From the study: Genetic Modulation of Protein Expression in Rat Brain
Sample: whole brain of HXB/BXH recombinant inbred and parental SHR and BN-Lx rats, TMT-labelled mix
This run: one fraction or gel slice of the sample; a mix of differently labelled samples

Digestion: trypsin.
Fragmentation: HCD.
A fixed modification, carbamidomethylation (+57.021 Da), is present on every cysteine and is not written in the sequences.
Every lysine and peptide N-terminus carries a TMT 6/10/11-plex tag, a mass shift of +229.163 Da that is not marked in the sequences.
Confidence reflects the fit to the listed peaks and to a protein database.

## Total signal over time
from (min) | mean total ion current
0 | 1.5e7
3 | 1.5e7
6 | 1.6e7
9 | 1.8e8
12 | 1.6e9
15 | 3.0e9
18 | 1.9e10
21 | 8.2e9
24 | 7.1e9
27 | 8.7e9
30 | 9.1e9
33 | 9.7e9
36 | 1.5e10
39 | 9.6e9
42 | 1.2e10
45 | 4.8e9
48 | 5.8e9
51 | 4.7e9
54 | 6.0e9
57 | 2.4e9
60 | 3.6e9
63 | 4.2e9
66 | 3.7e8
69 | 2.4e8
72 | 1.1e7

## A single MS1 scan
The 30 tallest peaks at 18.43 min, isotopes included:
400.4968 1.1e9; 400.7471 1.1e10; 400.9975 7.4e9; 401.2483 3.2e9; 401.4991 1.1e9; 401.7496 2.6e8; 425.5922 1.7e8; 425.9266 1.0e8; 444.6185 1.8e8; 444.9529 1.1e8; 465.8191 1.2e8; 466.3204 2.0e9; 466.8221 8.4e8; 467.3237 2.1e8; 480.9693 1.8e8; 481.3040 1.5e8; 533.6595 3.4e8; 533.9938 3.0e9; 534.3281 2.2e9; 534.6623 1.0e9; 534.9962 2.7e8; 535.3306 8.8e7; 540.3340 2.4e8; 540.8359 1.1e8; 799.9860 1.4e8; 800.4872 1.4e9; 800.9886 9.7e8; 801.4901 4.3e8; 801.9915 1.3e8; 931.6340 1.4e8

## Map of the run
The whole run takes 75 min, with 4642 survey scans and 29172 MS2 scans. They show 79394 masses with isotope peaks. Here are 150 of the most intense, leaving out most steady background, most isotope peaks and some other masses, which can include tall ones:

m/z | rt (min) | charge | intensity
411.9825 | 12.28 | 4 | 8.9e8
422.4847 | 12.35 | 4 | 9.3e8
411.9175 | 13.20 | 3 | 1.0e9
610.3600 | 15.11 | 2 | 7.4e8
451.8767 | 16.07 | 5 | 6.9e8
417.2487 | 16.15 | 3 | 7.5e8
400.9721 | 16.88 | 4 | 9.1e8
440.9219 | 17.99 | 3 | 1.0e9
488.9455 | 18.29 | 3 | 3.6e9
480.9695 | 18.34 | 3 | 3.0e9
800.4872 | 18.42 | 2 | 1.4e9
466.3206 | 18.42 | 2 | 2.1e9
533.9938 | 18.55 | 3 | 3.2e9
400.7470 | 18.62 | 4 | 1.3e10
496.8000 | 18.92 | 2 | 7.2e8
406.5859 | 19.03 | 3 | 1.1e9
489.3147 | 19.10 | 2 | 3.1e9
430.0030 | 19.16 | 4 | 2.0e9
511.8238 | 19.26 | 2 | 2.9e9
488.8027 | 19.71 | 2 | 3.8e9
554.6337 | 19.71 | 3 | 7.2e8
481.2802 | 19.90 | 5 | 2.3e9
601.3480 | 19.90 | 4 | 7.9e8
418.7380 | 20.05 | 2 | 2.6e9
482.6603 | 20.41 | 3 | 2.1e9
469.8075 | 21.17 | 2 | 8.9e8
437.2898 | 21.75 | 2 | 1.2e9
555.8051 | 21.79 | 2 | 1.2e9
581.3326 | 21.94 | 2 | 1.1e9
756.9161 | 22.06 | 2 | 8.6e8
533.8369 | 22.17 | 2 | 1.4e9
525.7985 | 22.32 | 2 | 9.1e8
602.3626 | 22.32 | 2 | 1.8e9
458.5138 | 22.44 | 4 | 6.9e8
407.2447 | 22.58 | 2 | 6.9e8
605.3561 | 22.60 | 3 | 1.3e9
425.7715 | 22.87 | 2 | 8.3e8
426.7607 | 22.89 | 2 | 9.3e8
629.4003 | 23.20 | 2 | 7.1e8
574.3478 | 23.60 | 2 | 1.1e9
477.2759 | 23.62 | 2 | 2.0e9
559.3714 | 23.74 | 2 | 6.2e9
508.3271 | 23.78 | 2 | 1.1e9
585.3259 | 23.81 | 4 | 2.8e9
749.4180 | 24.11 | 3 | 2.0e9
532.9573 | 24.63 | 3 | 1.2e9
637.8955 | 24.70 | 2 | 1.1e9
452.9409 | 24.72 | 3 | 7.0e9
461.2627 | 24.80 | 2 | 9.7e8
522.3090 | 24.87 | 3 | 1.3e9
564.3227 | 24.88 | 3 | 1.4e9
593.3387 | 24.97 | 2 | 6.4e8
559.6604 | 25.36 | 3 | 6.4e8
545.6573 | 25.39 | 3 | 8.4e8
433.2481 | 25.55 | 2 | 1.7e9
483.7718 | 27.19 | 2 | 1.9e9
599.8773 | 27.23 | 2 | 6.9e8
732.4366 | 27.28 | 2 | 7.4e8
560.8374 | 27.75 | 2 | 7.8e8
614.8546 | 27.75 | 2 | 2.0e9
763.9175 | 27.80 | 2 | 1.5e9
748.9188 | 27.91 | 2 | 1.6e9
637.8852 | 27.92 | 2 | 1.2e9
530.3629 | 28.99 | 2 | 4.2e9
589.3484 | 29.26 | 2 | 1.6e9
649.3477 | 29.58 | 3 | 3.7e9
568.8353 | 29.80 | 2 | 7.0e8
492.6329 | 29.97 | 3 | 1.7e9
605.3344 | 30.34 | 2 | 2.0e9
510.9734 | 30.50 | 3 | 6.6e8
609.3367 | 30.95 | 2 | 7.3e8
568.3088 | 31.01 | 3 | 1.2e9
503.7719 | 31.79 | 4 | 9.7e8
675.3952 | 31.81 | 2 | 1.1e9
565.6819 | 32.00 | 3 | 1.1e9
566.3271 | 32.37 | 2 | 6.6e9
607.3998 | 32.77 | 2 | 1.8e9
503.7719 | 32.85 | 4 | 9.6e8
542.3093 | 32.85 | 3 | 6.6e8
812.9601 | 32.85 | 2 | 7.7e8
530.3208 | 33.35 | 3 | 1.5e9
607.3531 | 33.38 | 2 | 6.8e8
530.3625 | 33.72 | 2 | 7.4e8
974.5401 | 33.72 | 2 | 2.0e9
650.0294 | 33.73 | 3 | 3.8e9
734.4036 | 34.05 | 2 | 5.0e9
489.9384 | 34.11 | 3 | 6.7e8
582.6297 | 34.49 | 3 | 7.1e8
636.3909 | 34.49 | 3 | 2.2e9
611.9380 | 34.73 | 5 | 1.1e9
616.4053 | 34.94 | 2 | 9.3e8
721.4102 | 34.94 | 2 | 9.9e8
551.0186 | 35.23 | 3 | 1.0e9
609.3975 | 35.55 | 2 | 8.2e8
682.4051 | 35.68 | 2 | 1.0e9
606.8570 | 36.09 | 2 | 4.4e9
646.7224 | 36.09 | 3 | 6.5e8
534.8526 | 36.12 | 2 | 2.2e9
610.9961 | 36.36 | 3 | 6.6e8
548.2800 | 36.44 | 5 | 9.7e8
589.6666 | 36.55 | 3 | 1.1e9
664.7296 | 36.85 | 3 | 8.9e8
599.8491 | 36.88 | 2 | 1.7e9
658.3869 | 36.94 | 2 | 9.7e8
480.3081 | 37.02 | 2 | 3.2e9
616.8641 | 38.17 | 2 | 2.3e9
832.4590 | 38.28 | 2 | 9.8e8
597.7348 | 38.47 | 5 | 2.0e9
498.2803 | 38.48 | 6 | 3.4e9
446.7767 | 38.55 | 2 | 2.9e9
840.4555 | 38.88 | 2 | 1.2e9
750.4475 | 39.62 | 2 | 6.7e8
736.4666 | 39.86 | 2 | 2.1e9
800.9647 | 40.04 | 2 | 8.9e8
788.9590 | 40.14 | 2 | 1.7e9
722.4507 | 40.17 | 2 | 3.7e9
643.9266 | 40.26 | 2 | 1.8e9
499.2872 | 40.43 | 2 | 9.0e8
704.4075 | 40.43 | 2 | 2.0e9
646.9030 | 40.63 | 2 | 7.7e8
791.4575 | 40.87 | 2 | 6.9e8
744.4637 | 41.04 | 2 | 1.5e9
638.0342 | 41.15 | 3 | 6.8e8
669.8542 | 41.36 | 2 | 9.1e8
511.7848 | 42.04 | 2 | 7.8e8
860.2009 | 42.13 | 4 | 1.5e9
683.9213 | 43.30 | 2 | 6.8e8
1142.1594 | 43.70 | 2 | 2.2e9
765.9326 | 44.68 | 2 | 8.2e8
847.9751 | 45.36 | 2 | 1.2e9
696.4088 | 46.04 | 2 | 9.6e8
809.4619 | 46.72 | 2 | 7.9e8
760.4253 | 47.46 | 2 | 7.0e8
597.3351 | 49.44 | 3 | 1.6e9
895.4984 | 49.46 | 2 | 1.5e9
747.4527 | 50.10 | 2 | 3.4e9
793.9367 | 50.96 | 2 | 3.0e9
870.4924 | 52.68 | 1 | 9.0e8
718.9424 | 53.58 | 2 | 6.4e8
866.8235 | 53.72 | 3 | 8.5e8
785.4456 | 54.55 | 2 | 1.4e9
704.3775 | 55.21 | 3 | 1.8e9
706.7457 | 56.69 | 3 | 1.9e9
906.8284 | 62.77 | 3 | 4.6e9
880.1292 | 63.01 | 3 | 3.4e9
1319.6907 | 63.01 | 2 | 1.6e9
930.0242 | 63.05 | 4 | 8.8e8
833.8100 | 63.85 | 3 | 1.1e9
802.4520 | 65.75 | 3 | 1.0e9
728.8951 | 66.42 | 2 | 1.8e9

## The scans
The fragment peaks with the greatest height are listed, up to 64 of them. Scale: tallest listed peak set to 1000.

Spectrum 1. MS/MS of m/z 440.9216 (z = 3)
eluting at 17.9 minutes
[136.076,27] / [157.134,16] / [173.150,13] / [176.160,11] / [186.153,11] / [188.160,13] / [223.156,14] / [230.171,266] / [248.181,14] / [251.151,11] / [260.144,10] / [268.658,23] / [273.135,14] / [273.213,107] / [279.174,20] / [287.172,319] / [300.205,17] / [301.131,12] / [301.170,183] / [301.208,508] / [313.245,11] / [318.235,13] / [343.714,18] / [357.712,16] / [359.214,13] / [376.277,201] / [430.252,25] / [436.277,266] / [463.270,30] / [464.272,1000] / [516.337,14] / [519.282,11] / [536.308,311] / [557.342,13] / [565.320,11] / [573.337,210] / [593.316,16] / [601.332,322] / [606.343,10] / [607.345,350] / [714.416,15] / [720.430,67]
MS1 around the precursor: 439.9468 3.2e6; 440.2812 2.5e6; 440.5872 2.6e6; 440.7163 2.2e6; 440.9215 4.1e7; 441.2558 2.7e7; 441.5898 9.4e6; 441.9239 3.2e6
Proposed peptides:
1. AYHLACK (confidence 0.99)
Interpreted peaks: 136.076 -> imm(Y), 223.156 -> HL-CO internal, 230.171 -> cleaved tag, 251.151 -> HL internal, 260.144 -> y2-NH3++, 268.658 -> y2++, 273.135 -> YH-CO internal, 273.213 -> a1, 301.131 -> YH internal, 301.170 -> b3++, 301.208 -> b1, 357.712 -> b4++, 376.277 -> y1, 436.277 -> a2, 464.272 -> b2, 519.282 -> y2-NH3, 536.308 -> y2, 573.337 -> a3, 601.332 -> b3, 607.345 -> y3, 714.416 -> b4, 720.430 -> y4

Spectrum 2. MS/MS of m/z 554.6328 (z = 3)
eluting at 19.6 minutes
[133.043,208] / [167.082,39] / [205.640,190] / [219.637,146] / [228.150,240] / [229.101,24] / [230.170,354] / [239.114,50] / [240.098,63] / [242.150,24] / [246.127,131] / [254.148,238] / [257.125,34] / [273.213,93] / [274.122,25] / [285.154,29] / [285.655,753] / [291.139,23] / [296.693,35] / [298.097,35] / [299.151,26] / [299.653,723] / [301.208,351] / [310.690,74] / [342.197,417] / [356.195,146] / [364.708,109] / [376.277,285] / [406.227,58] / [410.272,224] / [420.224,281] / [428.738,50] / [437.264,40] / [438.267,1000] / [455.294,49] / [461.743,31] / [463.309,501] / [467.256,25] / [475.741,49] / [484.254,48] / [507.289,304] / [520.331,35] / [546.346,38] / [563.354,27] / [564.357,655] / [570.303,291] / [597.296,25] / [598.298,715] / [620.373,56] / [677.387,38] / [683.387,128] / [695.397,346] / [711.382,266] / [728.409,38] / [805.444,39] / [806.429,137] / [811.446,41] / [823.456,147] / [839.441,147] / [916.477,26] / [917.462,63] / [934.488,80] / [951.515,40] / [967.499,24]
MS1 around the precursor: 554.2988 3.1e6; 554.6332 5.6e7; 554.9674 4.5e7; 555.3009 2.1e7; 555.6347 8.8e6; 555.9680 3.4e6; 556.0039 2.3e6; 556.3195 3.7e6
Proposed peptides:
1. AHCIQQMTSK (confidence 0.99)
Interpreted peaks: 133.043 -> imm(C(cam)), 219.637 -> b2++, 230.170 -> cleaved tag, 242.150 -> IQ internal, 246.127 -> CI-CO internal, 257.125 -> QQ internal, 273.213 -> a1, 274.122 -> CI internal, 298.097 -> HC internal, 299.653 -> b3++, 301.208 -> b1, 356.195 -> b4++, 376.277 -> y1, 410.272 -> a2, 420.224 -> b5++, 438.267 -> b2, 463.309 -> y2, 467.256 -> y6-H2O++, 475.741 -> b6-NH3++, 484.254 -> b6++, 546.346 -> y3-H2O, 564.357 -> y3, 570.303 -> a3, 598.298 -> b3, 677.387 -> y4-H2O, 683.387 -> a4, 695.397 -> y4, 711.382 -> b4, 805.444 -> y5-H2O, 806.429 -> y5-NH3, 811.446 -> a5, 823.456 -> y5, 839.441 -> b5, 934.488 -> y6-NH3, 951.515 -> y6, 967.499 -> b6

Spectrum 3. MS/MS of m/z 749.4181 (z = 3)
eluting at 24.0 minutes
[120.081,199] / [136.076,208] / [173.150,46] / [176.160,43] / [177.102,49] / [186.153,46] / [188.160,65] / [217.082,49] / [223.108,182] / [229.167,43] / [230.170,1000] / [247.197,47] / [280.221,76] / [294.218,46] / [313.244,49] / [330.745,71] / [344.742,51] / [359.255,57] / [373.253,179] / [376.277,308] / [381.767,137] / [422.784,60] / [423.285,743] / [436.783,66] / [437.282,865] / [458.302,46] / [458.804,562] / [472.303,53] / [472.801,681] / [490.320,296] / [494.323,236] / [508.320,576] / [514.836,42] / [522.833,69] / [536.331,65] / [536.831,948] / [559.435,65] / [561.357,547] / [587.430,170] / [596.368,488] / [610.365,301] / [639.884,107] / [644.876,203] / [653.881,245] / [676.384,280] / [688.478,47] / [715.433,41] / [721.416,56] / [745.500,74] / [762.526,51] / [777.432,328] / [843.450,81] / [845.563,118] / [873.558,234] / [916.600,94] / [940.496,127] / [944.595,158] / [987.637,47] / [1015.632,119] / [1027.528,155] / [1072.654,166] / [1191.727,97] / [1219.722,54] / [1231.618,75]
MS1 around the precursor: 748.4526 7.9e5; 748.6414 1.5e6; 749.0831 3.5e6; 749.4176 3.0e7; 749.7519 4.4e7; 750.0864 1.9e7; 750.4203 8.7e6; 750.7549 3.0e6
Proposed peptides:
1. KTGQAAGFSYTDANK (confidence 0.99)
Interpreted peaks: 120.081 -> imm(F), 136.076 -> imm(Y), 217.082 -> TD internal, 230.170 -> cleaved tag, 294.218 -> b1++, 344.742 -> b2++, 373.253 -> b3++, 376.277 -> y1, 437.282 -> b4++, 472.801 -> b5++, 490.320 -> y2, 508.320 -> b6++, 536.831 -> b7++, 559.435 -> a1, 561.357 -> y3, 587.430 -> b1, 610.365 -> b8++, 644.876 -> b9-H2O++, 653.881 -> b9++, 676.384 -> y4, 688.478 -> b2, 745.500 -> b3, 777.432 -> y5, 843.450 -> b12++, 845.563 -> a4, 873.558 -> b4, 916.600 -> a5, 940.496 -> y6, 944.595 -> b5, 987.637 -> a6, 1015.632 -> b6, 1027.528 -> y7, 1072.654 -> b7, 1191.727 -> a8, 1219.722 -> b8, 1231.618 -> y9

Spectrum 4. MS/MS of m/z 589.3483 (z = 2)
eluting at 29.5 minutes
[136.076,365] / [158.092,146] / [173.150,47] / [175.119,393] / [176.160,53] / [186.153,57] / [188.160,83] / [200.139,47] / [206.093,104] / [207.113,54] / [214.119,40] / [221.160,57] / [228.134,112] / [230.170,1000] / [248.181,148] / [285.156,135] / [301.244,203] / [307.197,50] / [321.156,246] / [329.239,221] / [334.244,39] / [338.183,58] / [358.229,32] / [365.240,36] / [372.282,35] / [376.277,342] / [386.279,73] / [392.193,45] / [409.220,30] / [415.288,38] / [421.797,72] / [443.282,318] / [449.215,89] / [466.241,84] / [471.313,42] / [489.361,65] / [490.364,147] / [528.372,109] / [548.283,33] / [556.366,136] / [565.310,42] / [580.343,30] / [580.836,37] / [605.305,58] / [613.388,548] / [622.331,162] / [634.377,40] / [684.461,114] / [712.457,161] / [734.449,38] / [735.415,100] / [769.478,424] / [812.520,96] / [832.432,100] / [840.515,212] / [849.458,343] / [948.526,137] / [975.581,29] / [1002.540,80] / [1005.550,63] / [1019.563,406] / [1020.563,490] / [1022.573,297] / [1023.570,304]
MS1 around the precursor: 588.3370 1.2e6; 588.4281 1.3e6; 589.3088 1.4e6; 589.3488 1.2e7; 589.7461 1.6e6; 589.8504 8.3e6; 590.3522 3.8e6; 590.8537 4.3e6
Proposed peptides:
1. VNLGVGAYR (confidence 0.99)
Interpreted peaks: 136.076 -> imm(Y), 158.092 -> y1-NH3, 175.119 -> y1, 200.139 -> NL-CO internal, 214.119 -> GVG internal, 228.134 -> NL internal, 230.170 -> cleaved tag, 285.156 -> NLG internal, 301.244 -> a1, 321.156 -> y2-NH3, 329.239 -> b1, 338.183 -> y2, 392.193 -> y3-NH3, 409.220 -> y3, 415.288 -> a2, 443.282 -> b2, 449.215 -> y4-NH3, 466.241 -> y4, 528.372 -> a3, 548.283 -> y5-NH3, 556.366 -> b3, 565.310 -> y5, 580.343 -> parent-H2O++, 580.836 -> parent-NH3++, 605.305 -> y6-NH3, 613.388 -> b4, 622.331 -> y6, 684.461 -> a5, 712.457 -> b5, 735.415 -> y7, 769.478 -> b6, 812.520 -> a7, 832.432 -> y8-NH3, 840.515 -> b7, 849.458 -> y8

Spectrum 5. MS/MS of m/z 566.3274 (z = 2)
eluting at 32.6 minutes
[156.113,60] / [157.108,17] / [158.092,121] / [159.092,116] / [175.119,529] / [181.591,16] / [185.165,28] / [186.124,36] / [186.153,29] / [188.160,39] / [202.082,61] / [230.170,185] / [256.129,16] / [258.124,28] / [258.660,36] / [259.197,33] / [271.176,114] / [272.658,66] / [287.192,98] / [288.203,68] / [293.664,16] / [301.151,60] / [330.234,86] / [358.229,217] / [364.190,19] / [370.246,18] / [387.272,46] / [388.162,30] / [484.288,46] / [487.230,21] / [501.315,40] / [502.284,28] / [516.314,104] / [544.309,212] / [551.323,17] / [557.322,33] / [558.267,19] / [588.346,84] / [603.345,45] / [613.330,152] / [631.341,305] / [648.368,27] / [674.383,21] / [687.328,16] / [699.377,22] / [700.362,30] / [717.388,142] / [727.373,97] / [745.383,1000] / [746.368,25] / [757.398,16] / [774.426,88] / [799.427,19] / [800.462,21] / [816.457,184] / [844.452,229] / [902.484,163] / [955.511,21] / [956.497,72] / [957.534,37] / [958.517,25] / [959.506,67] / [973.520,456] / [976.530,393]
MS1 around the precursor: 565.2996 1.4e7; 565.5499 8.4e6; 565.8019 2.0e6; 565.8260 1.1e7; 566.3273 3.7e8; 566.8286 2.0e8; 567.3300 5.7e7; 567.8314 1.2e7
Proposed peptides:
1. GAWSNVLR (confidence 0.99)
Interpreted peaks: 157.108 -> y1-H2O, 158.092 -> y1-NH3, 159.092 -> imm(W), 175.119 -> y1, 202.082 -> SN internal, 230.170 -> cleaved tag, 258.124 -> AW internal, 259.197 -> a1, 271.176 -> y2-NH3, 287.192 -> b1, 288.203 -> y2, 301.151 -> SNV internal, 330.234 -> a2, 358.229 -> b2, 370.246 -> y3-NH3, 387.272 -> y3, 388.162 -> WSN internal, 484.288 -> y4-NH3, 487.230 -> WSNV internal, 501.315 -> y4, 516.314 -> a3, 544.309 -> b3, 557.322 -> parent-H2O++, 588.346 -> y5, 603.345 -> a4, 613.330 -> b4-H2O, 631.341 -> b4, 717.388 -> a5, 727.373 -> b5-H2O, 745.383 -> b5, 757.398 -> y6-NH3, 774.426 -> y6, 816.457 -> a6, 844.452 -> b6, 957.534 -> b7

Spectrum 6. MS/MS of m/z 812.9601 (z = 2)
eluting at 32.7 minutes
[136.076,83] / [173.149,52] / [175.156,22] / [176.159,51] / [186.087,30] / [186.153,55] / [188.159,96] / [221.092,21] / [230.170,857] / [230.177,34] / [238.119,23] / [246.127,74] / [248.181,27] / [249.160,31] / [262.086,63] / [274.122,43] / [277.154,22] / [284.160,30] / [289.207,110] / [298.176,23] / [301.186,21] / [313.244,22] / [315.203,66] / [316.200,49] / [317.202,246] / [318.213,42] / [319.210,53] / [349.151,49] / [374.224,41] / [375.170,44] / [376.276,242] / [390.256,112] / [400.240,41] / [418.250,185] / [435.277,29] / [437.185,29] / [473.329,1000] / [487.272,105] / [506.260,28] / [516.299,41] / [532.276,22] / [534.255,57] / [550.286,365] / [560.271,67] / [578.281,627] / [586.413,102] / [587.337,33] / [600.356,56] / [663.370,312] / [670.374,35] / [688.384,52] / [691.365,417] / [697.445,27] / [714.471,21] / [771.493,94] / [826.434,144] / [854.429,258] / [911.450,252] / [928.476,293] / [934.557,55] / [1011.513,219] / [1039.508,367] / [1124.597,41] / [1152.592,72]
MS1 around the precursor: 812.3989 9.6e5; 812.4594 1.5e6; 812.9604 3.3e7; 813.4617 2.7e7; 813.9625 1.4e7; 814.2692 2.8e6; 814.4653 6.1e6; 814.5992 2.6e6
Proposed peptides:
1. STCLYGQLPK (confidence 0.99)
Interpreted peaks: 136.076 -> imm(Y), 186.087 -> GQ internal, 221.092 -> YG internal, 230.170 -> cleaved tag, 246.127 -> CL-CO internal, 249.160 -> LY-CO internal, 262.086 -> TC internal, 274.122 -> CL internal, 277.154 -> LY internal, 289.207 -> a1, 317.202 -> b1, 349.151 -> YGQ internal, 375.170 -> TCL internal, 376.276 -> y1, 390.256 -> a2, 400.240 -> b2-H2O, 418.250 -> b2, 437.185 -> CLY internal, 473.329 -> y2, 550.286 -> a3, 560.271 -> b3-H2O, 578.281 -> b3, 586.413 -> y3, 663.370 -> a4, 691.365 -> b4, 697.445 -> y4-NH3, 714.471 -> y4, 771.493 -> y5, 826.434 -> a5, 854.429 -> b5, 911.450 -> b6, 934.557 -> y6, 1011.513 -> a7, 1039.508 -> b7, 1124.597 -> a8, 1152.592 -> b8

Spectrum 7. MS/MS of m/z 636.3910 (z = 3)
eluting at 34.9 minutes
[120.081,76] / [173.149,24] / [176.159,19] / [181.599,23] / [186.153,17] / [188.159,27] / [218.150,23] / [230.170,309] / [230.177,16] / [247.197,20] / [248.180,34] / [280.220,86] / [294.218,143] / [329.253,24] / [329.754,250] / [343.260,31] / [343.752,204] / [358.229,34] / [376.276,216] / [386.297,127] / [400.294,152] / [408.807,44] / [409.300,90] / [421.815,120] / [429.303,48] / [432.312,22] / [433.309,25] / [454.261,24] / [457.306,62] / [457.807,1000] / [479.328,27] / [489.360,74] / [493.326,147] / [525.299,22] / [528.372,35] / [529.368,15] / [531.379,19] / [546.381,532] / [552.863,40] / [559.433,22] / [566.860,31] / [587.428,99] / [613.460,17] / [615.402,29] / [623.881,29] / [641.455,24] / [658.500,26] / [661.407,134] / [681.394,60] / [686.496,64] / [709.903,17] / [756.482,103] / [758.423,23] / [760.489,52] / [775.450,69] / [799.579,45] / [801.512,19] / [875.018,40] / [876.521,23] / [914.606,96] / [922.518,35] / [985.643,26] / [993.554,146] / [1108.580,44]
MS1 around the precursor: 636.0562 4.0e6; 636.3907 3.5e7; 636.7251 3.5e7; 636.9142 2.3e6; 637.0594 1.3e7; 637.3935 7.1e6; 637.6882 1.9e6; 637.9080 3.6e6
Proposed peptides:
1. KVINAFDDGLK (confidence 0.99)
Interpreted peaks: 120.081 -> imm(F), 230.170 -> cleaved tag, 294.218 -> b1++, 343.752 -> b2++, 376.276 -> y1, 400.294 -> b3++, 489.360 -> y2, 528.372 -> y3-H2O, 546.381 -> y3, 559.433 -> a1, 587.428 -> b1, 623.881 -> b7++, 658.500 -> a2, 661.407 -> y4, 681.394 -> b8++, 686.496 -> b2, 709.903 -> b9++, 758.423 -> y5-H2O, 799.579 -> b3, 1108.580 -> y8

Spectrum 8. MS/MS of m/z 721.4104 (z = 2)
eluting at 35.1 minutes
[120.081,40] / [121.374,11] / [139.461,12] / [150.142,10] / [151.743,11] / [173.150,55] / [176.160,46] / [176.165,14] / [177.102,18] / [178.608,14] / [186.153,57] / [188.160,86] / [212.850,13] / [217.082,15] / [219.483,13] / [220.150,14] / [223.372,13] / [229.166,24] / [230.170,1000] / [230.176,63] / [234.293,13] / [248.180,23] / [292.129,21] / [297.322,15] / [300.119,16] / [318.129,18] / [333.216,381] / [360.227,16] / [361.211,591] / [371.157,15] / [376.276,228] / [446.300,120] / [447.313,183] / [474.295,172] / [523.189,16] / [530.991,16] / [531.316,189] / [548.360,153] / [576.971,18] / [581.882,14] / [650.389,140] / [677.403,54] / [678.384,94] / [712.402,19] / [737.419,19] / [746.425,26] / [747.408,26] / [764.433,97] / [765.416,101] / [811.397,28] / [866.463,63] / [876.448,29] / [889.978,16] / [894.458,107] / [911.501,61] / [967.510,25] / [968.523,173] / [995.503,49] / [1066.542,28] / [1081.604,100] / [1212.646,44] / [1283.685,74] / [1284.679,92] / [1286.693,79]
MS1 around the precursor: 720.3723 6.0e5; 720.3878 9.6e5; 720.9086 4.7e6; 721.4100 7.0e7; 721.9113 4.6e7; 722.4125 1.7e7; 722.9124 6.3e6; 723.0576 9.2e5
Proposed peptides:
1. MIGFSETAK (confidence 0.99)
Interpreted peaks: 120.081 -> imm(F), 217.082 -> SE internal, 230.170 -> cleaved tag, 292.129 -> GFS internal, 300.119 -> SET-H2O internal, 318.129 -> SET internal, 333.216 -> a1, 361.211 -> b1, 376.276 -> y1, 446.300 -> a2, 447.313 -> y2, 474.295 -> b2, 531.316 -> b3, 548.360 -> y3, 650.389 -> a4, 677.403 -> y4, 678.384 -> b4, 712.402 -> parent-H2O++, 737.419 -> a5, 746.425 -> y5-H2O, 747.408 -> b5-H2O, 764.433 -> y5, 765.416 -> b5, 866.463 -> a6, 876.448 -> b6-H2O, 894.458 -> b6, 911.501 -> y6, 967.510 -> a7, 968.523 -> y7, 995.503 -> b7, 1066.542 -> b8, 1081.604 -> y8

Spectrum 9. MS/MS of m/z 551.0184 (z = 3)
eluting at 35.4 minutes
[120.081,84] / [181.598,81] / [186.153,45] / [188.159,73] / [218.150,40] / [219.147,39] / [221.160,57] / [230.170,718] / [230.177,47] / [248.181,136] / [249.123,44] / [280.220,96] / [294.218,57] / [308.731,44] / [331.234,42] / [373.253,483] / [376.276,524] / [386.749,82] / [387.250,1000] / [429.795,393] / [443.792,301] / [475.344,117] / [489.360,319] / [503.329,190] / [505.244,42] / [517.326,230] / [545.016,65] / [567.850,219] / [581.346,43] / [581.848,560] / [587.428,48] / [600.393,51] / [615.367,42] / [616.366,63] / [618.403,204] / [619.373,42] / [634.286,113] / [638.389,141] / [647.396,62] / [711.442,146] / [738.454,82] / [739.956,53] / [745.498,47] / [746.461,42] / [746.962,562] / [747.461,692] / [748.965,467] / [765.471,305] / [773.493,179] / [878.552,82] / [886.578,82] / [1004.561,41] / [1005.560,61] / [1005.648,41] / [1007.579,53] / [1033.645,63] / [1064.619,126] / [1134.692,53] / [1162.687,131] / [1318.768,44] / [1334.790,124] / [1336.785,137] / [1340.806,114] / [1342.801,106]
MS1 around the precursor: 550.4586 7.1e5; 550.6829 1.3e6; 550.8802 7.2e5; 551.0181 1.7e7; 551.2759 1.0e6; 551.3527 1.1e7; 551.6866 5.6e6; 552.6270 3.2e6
Proposed peptides:
1. KGEIFELK (confidence 0.99)
Interpreted peaks: 120.081 -> imm(F), 230.170 -> cleaved tag, 294.218 -> b1++, 376.276 -> y1, 387.250 -> b3++, 443.792 -> b4++, 489.360 -> y2, 517.326 -> b5++, 545.016 -> parent-H2O+++, 581.848 -> b6++, 587.428 -> b1, 600.393 -> y3-H2O, 618.403 -> y3, 638.389 -> b7++, 745.498 -> a3, 747.461 -> y4-H2O, 765.471 -> y4, 773.493 -> b3, 878.552 -> y5, 886.578 -> b4, 1005.648 -> a5, 1033.645 -> b5, 1064.619 -> y7, 1134.692 -> a6, 1162.687 -> b6

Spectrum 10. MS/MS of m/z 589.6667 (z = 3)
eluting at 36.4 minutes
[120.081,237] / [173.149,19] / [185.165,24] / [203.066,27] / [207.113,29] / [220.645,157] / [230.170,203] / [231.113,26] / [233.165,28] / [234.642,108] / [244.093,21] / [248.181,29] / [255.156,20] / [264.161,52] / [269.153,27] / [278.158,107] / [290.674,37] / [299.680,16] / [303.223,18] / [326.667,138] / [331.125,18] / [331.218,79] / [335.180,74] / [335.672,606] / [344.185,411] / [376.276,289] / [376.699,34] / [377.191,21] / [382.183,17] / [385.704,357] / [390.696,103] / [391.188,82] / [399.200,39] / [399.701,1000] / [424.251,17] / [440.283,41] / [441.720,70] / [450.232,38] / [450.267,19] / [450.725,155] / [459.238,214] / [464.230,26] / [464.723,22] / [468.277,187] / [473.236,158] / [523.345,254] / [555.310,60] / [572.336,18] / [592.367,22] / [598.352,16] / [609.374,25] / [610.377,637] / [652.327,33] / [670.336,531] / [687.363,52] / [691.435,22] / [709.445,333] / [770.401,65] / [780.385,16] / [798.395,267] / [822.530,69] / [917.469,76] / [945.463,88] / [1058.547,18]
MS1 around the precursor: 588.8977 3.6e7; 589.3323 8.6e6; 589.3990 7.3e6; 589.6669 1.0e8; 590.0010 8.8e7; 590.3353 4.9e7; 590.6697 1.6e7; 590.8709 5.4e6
Proposed peptides:
1. THSDQFLVSFK (confidence 0.99)
Interpreted peaks: 120.081 -> imm(F), 203.066 -> SD internal, 230.170 -> cleaved tag, 234.642 -> b2++, 244.093 -> DQ internal, 269.153 -> b3-H2O++, 278.158 -> b3++, 303.223 -> a1, 326.667 -> b4-H2O++, 331.125 -> SDQ internal, 331.218 -> b1, 335.672 -> b4++, 376.276 -> y1, 390.696 -> b5-H2O++, 391.188 -> b5-NH3++, 399.701 -> b5++, 440.283 -> a2, 450.267 -> b2-H2O, 464.230 -> b6-H2O++, 464.723 -> b6-NH3++, 468.277 -> b2, 473.236 -> b6++, 523.345 -> y2, 555.310 -> b3, 592.367 -> y3-H2O, 610.377 -> y3, 652.327 -> b4-H2O, 670.336 -> b4, 687.363 -> b10-H2O++, 691.435 -> y4-H2O, 709.445 -> y4, 770.401 -> a5, 780.385 -> b5-H2O, 798.395 -> b5, 822.530 -> y5, 917.469 -> a6, 945.463 -> b6, 1058.547 -> b7

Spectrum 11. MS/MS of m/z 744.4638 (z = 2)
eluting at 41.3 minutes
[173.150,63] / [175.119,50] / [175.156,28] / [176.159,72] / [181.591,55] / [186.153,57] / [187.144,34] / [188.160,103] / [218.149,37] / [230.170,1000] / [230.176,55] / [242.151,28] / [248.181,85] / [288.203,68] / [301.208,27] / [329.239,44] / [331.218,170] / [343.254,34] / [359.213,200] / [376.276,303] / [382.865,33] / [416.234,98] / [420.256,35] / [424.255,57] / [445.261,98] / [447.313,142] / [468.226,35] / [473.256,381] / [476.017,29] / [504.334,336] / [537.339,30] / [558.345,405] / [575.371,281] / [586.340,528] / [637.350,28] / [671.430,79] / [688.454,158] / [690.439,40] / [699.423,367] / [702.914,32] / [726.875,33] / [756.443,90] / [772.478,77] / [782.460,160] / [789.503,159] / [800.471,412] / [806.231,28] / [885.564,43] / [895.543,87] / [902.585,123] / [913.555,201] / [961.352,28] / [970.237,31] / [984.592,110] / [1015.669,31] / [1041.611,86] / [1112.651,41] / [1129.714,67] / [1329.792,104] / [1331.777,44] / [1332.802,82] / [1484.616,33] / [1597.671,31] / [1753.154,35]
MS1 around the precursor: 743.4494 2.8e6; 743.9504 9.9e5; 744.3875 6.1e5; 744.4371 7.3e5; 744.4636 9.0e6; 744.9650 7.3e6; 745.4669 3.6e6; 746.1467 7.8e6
Proposed peptides:
1. EGGLLTLAGAK (confidence 0.99)
Interpreted peaks: 230.170 -> cleaved tag, 242.151 -> LAG internal, 331.218 -> a1, 359.213 -> b1, 376.276 -> y1, 416.234 -> b2, 445.261 -> a3, 447.313 -> y2, 473.256 -> b3, 504.334 -> y3, 558.345 -> y4-NH3, 575.371 -> y4, 586.340 -> b4, 671.430 -> y5-NH3, 688.454 -> y5, 699.423 -> b5, 772.478 -> y6-NH3, 782.460 -> b6-H2O, 789.503 -> y6, 800.471 -> b6, 885.564 -> y7-NH3, 895.543 -> b7-H2O, 902.585 -> y7, 913.555 -> b7, 984.592 -> b8, 1015.669 -> y8, 1041.611 -> b9, 1112.651 -> b10, 1129.714 -> y10

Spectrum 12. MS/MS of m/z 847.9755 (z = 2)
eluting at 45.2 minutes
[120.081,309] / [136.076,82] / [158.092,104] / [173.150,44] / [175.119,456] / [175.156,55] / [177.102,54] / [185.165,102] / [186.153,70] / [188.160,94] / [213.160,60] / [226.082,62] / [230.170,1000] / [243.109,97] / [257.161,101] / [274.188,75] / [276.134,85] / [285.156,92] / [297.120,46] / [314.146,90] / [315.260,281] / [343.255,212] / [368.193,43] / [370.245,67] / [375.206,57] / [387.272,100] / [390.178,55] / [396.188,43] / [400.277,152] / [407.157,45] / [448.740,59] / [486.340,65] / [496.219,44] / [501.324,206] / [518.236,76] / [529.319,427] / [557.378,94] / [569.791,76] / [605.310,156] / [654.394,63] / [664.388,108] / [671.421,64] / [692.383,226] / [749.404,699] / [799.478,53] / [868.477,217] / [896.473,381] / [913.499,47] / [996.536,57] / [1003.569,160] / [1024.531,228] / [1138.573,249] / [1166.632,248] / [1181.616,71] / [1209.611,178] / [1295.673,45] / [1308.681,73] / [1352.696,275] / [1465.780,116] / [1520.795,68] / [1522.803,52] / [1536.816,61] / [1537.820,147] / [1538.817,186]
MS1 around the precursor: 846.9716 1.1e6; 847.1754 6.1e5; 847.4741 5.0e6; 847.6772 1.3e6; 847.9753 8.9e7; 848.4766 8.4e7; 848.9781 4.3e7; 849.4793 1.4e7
Proposed peptides:
1. LGEYGFQNAVLVR (confidence 0.99)
Interpreted peaks: 120.081 -> imm(F), 136.076 -> imm(Y), 158.092 -> y1-NH3, 175.119 -> y1, 185.165 -> VL-CO internal, 213.160 -> VL internal, 230.170 -> cleaved tag, 243.109 -> QN internal, 257.161 -> y2-NH3, 274.188 -> y2, 276.134 -> FQ internal, 285.156 -> NAV internal, 314.146 -> QNA internal, 315.260 -> a1, 343.255 -> b1, 370.245 -> y3-NH3, 387.272 -> y3, 390.178 -> FQN internal, 400.277 -> b2, 407.157 -> GEYG internal, 486.340 -> y4, 496.219 -> YGFQ internal, 501.324 -> a3, 529.319 -> b3, 557.378 -> y5, 654.394 -> y6-NH3, 664.388 -> a4, 671.421 -> y6, 692.383 -> b4, 749.404 -> b5, 799.478 -> y7, 868.477 -> a6, 896.473 -> b6, 996.536 -> a7, 1003.569 -> y9, 1024.531 -> b7, 1138.573 -> b8, 1166.632 -> y10, 1181.616 -> a9, 1209.611 -> b9, 1295.673 -> y11, 1308.681 -> b10, 1352.696 -> y12

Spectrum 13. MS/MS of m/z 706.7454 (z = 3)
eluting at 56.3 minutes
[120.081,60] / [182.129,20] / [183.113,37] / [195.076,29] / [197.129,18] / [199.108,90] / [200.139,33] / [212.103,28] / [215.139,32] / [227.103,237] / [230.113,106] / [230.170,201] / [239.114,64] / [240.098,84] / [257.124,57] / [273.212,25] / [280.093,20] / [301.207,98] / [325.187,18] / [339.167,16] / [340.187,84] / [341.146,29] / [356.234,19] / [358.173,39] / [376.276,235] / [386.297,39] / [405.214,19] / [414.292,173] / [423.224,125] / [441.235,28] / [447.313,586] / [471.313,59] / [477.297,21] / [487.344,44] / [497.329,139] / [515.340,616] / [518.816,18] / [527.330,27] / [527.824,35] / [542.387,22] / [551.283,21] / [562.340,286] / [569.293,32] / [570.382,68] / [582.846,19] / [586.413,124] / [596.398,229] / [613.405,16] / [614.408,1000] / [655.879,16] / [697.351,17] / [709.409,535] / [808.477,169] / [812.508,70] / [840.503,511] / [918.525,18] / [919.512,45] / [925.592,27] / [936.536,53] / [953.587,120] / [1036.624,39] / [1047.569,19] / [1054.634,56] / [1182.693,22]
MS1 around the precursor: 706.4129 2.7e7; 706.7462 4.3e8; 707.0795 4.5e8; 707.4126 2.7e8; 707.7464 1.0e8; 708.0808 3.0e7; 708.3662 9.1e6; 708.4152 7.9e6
Proposed peptides:
1. ALTVPELTQQVFDAK (confidence 0.99)
Interpreted peaks: 120.081 -> imm(F), 197.129 -> VP internal, 199.108 -> PE-CO internal, 212.103 -> TQ-H2O internal, 215.139 -> LT internal, 227.103 -> PE internal, 230.113 -> TQ internal, 230.170 -> cleaved tag, 257.124 -> QQ internal, 273.212 -> a1, 301.207 -> b1, 340.187 -> PEL internal, 358.173 -> TQQ internal, 376.276 -> y1, 386.297 -> a2, 414.292 -> b2, 441.235 -> PELT internal, 447.313 -> y2, 487.344 -> a3, 497.329 -> b3-H2O, 515.340 -> b3, 562.340 -> y3, 569.293 -> PELTQ internal, 586.413 -> a4, 596.398 -> b4-H2O, 614.408 -> b4, 697.351 -> PELTQQ internal, 709.409 -> y4, 808.477 -> y5, 812.508 -> a6, 840.503 -> b6, 918.525 -> y6-H2O, 919.512 -> y6-NH3, 925.592 -> a7, 936.536 -> y6, 953.587 -> b7, 1036.624 -> b8-H2O, 1047.569 -> y7-NH3, 1054.634 -> b8, 1182.693 -> b9

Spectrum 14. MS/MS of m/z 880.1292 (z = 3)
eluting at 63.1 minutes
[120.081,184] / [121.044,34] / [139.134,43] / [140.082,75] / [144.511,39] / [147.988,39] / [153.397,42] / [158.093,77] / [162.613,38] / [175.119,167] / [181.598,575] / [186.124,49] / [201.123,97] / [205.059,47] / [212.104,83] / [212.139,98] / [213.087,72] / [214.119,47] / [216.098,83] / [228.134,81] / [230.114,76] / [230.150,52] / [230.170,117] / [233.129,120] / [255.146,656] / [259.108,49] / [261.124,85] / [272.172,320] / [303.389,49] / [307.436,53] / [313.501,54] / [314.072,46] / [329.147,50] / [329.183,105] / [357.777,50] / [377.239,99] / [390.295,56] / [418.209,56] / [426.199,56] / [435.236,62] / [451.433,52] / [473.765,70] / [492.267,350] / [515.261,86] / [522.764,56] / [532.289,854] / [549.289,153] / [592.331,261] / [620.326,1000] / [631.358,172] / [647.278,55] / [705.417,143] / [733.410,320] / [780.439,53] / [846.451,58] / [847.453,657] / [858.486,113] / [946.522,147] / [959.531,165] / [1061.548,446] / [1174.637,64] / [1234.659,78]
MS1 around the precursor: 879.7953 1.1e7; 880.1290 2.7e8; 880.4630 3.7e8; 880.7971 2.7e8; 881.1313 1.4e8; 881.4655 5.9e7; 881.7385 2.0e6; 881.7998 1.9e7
Proposed peptides:
1. FDGALNVDLTEFQTNLVPYPR (confidence 0.99)
Interpreted peaks: 120.081 -> imm(F), 158.093 -> y1-NH3, 175.119 -> y1, 186.124 -> NV-CO internal, 212.104 -> QT-H2O internal, 214.119 -> NV internal, 216.098 -> TN internal, 228.134 -> LN internal, 230.114 -> QT internal, 230.170 -> cleaved tag, 233.129 -> PY-CO internal, 255.146 -> y2-NH3, 261.124 -> PY internal, 272.172 -> y2, 329.147 -> NVD internal, 329.183 -> TNL internal, 377.239 -> b1, 418.209 -> y3-NH3, 435.236 -> y3, 492.267 -> b2, 515.261 -> y4-NH3, 532.289 -> y4, 549.289 -> b3, 592.331 -> a4, 620.326 -> b4, 631.358 -> y5, 705.417 -> a5, 733.410 -> b5, 847.453 -> b6, 858.486 -> y7, 946.522 -> b7, 959.531 -> y8, 1061.548 -> b8, 1174.637 -> b9, 1234.659 -> y10

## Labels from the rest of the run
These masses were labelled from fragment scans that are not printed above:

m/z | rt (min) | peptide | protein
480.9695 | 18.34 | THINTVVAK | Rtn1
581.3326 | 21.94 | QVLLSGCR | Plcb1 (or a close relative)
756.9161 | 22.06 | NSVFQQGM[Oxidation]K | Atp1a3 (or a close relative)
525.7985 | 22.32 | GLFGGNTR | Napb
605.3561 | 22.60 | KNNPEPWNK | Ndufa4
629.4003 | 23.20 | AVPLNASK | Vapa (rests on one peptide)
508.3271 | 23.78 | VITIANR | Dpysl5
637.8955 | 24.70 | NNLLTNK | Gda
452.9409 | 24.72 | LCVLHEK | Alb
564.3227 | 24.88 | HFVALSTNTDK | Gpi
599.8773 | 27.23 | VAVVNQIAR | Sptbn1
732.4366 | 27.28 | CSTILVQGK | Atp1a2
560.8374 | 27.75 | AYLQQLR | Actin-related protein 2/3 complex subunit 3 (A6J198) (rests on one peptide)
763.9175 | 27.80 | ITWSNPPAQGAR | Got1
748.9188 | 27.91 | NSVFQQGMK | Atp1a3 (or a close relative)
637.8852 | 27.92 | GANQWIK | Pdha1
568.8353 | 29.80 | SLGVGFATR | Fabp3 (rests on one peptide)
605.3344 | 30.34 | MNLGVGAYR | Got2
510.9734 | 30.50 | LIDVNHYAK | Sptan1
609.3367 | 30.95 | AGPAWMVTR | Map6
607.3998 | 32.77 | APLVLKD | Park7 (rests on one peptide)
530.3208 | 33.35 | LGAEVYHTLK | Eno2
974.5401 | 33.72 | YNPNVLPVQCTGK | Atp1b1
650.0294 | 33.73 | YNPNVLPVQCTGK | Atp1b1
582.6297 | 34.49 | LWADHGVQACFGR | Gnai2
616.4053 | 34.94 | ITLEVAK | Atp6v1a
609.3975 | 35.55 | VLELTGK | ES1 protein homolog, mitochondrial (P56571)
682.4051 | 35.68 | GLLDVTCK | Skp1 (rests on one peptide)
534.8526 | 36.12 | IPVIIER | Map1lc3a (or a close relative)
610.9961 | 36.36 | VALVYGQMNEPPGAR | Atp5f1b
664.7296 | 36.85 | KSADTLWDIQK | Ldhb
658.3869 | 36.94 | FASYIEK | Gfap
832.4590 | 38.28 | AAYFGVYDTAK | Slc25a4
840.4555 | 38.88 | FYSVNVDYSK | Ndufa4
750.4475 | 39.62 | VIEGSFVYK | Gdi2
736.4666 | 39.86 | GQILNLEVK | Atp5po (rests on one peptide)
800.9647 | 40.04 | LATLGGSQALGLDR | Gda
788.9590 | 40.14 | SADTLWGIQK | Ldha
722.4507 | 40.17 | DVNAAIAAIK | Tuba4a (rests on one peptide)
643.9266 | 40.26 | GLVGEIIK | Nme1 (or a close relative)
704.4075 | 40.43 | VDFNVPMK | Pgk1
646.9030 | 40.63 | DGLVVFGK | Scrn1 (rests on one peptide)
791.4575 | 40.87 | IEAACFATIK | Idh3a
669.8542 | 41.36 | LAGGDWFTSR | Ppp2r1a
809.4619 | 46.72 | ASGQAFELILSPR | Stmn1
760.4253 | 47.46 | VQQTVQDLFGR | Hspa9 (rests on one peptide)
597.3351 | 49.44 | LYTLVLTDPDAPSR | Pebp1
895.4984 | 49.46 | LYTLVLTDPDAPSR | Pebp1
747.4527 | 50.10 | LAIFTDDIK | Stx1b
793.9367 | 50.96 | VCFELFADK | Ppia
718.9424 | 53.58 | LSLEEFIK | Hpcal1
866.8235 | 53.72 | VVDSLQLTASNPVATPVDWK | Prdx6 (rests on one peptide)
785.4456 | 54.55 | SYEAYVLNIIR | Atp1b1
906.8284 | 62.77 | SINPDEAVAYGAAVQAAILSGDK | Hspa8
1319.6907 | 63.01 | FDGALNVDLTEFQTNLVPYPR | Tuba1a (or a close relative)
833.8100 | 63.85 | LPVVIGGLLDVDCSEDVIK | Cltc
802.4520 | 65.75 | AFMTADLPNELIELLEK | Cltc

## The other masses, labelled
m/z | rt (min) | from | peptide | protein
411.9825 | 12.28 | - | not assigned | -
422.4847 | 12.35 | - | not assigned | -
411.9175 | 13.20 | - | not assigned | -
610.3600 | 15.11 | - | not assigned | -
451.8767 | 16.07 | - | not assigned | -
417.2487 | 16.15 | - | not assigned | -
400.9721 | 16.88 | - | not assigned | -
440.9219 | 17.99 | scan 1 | AYHLACK | Pacsin1
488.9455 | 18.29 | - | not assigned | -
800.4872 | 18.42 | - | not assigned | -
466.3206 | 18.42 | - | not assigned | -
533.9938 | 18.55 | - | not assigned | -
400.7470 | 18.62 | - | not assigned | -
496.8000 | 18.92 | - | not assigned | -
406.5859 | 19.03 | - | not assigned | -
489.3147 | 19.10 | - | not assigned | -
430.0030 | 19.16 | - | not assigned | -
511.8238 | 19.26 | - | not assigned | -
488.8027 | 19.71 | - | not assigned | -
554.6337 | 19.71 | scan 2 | AHCIQQMTSK | Septin5
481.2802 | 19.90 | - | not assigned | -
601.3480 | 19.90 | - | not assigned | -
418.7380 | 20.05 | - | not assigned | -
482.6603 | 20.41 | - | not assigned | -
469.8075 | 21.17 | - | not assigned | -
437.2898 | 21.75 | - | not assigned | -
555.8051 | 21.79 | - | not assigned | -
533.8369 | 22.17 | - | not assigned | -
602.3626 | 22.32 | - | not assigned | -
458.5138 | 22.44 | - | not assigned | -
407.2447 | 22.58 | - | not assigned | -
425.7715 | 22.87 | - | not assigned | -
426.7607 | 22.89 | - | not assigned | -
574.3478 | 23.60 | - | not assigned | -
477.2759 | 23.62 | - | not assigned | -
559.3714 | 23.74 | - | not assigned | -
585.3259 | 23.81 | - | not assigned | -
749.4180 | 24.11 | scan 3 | KTGQAAGFSYTDANK | Cycs
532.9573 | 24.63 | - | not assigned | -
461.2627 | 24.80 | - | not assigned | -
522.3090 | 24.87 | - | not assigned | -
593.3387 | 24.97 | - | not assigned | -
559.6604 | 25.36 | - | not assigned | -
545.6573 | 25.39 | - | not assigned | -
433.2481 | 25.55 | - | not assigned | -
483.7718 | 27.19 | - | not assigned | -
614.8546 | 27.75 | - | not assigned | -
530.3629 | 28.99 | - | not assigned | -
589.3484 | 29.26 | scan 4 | VNLGVGAYR | Got1
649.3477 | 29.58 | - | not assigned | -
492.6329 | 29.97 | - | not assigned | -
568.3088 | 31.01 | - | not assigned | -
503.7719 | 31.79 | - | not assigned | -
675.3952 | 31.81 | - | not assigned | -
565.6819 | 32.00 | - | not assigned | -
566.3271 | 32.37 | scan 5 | GAWSNVLR | Slc25a4 (or a close relative)
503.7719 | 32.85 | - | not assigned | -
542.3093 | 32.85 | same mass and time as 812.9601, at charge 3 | STCLYGQLPK | Gstp1
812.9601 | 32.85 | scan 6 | STCLYGQLPK | Gstp1
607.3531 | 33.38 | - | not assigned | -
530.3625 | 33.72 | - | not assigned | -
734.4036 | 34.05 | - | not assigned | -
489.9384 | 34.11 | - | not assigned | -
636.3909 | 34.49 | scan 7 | KVINAFDDGLK | Hbb (or a close relative)
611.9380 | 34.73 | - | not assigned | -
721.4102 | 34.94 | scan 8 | MIGFSETAK | Nsf
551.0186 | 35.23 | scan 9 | KGEIFELK | Ap2b1 (or a close relative)
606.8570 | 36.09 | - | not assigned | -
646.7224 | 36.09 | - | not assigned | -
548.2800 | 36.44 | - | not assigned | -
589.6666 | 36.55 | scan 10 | THSDQFLVSFK | Atp5f1c
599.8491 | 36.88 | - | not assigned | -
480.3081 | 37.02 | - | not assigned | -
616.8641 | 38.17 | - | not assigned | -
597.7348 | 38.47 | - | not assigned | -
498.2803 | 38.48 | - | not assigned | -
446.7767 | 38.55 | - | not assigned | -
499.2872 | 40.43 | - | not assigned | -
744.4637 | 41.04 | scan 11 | EGGLLTLAGAK | Qdpr
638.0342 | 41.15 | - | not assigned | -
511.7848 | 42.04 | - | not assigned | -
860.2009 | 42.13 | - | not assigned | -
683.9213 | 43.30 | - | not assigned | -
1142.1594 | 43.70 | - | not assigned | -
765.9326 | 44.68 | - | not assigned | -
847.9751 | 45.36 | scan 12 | LGEYGFQNAVLVR | Alb
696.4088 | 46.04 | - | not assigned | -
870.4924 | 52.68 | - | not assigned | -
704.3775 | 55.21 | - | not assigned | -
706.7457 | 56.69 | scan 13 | ALTVPELTQQVFDAK | Tubb5
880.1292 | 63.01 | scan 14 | FDGALNVDLTEFQTNLVPYPR | Tuba1a (or a close relative)
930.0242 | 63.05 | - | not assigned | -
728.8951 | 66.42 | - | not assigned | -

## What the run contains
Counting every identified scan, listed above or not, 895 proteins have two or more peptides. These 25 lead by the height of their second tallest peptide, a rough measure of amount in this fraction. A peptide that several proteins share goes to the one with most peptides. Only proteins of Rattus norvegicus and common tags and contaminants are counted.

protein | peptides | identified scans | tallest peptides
Tubulin alpha-1A chain (Tuba1a, P68370) (or a close relative) | 10 | 60 | 5.3e9 3.4e9 1.1e8
Aspartate aminotransferase, cytoplasmic (Got1, P13221) | 6 | 9 | 1.6e9 1.5e9 1.3e7
Sodium/potassium-transporting ATPase subunit beta-1 (Atp1b1, P07340) | 2 | 8 | 3.8e9 1.4e9
Albumin (Alb, P02770) | 6 | 12 | 7.0e9 1.2e9 1.2e8
Cytochrome c oxidase subunit NDUFA4 (Ndufa4, A6IDY9) | 3 | 5 | 1.3e9 1.2e9 4.3e7
Clathrin heavy chain 1 (Cltc, P11442) | 17 | 44 | 1.1e9 1.0e9 4.4e8
ADP/ATP translocase 1 (Slc25a4, Q05962) | 5 | 11 | 6.6e9 9.8e8 1.2e8
Guanine deaminase (Gda, Q9WTT6) | 4 | 10 | 1.1e9 8.9e8 2.6e7
ATP synthase F(1) complex catalytic subunit beta, mitochondrial (Atp5f1b, P10719) | 6 | 39 | 1.5e9 6.6e8 6.4e8
Beta-soluble NSF attachment protein (Napb, P85969) | 5 | 9 | 9.1e8 5.7e8 6.8e7
Spectrin beta chain (Sptbn1, A6JQC5) | 12 | 13 | 6.9e8 5.4e8 5.0e8
Pyruvate dehydrogenase E1 component subunit alpha, somatic form, mitochondrial (Pdha1, P26284) | 6 | 28 | 1.2e9 4.9e8 2.5e8
Myelin proteolipid protein (Plp1, P60203) | 5 | 16 | 6.1e8 4.9e8 2.5e8
Sodium/potassium-transporting ATPase subunit alpha-3 (Atp1a3, P06687) | 13 | 83 | 1.6e9 4.8e8 3.6e8
Neural cell adhesion molecule 1 (Ncam1, P13596) | 4 | 6 | 5.2e8 4.6e8 7.2e6
Small ribosomal subunit protein uS2 (Rpsa, P38983) | 2 | 2 | 4.5e8 4.3e8
Dihydropyrimidinase-related protein 5 (Dpysl5, Q9JHU0) | 2 | 2 | 1.1e9 4.1e8
ATP-dependent 6-phosphofructokinase, platelet type (Pfkp, P47860) | 4 | 13 | 4.9e8 4.0e8 1.5e7
Elongation factor 1-alpha 2 (Eef1a2, P62632) | 5 | 12 | 3.6e9 4.0e8 1.8e7
ATP synthase F(1) complex subunit gamma, mitochondrial (Atp5f1c, P35435) | 4 | 10 | 1.1e9 3.9e8 1.1e7
AP-2 complex subunit alpha-2 (Ap2a2, P18484) | 6 | 8 | 5.5e8 3.5e8 2.7e7
Glucose-6-phosphate isomerase (Gpi, Q6P6V0) | 4 | 5 | 1.4e9 3.5e8 3.0e7
Contactin-1 (Cntn1, Q63198) | 3 | 8 | 3.6e8 3.3e8 1.6e8
Heat shock cognate 71 kDa protein (Hspa8, P63018) | 11 | 24 | 4.6e9 3.1e8 9.8e7
Heterogeneous nuclear ribonucleoprotein K (Hnrnpk, P61980) | 4 | 13 | 1.0e9 3.0e8 3.2e7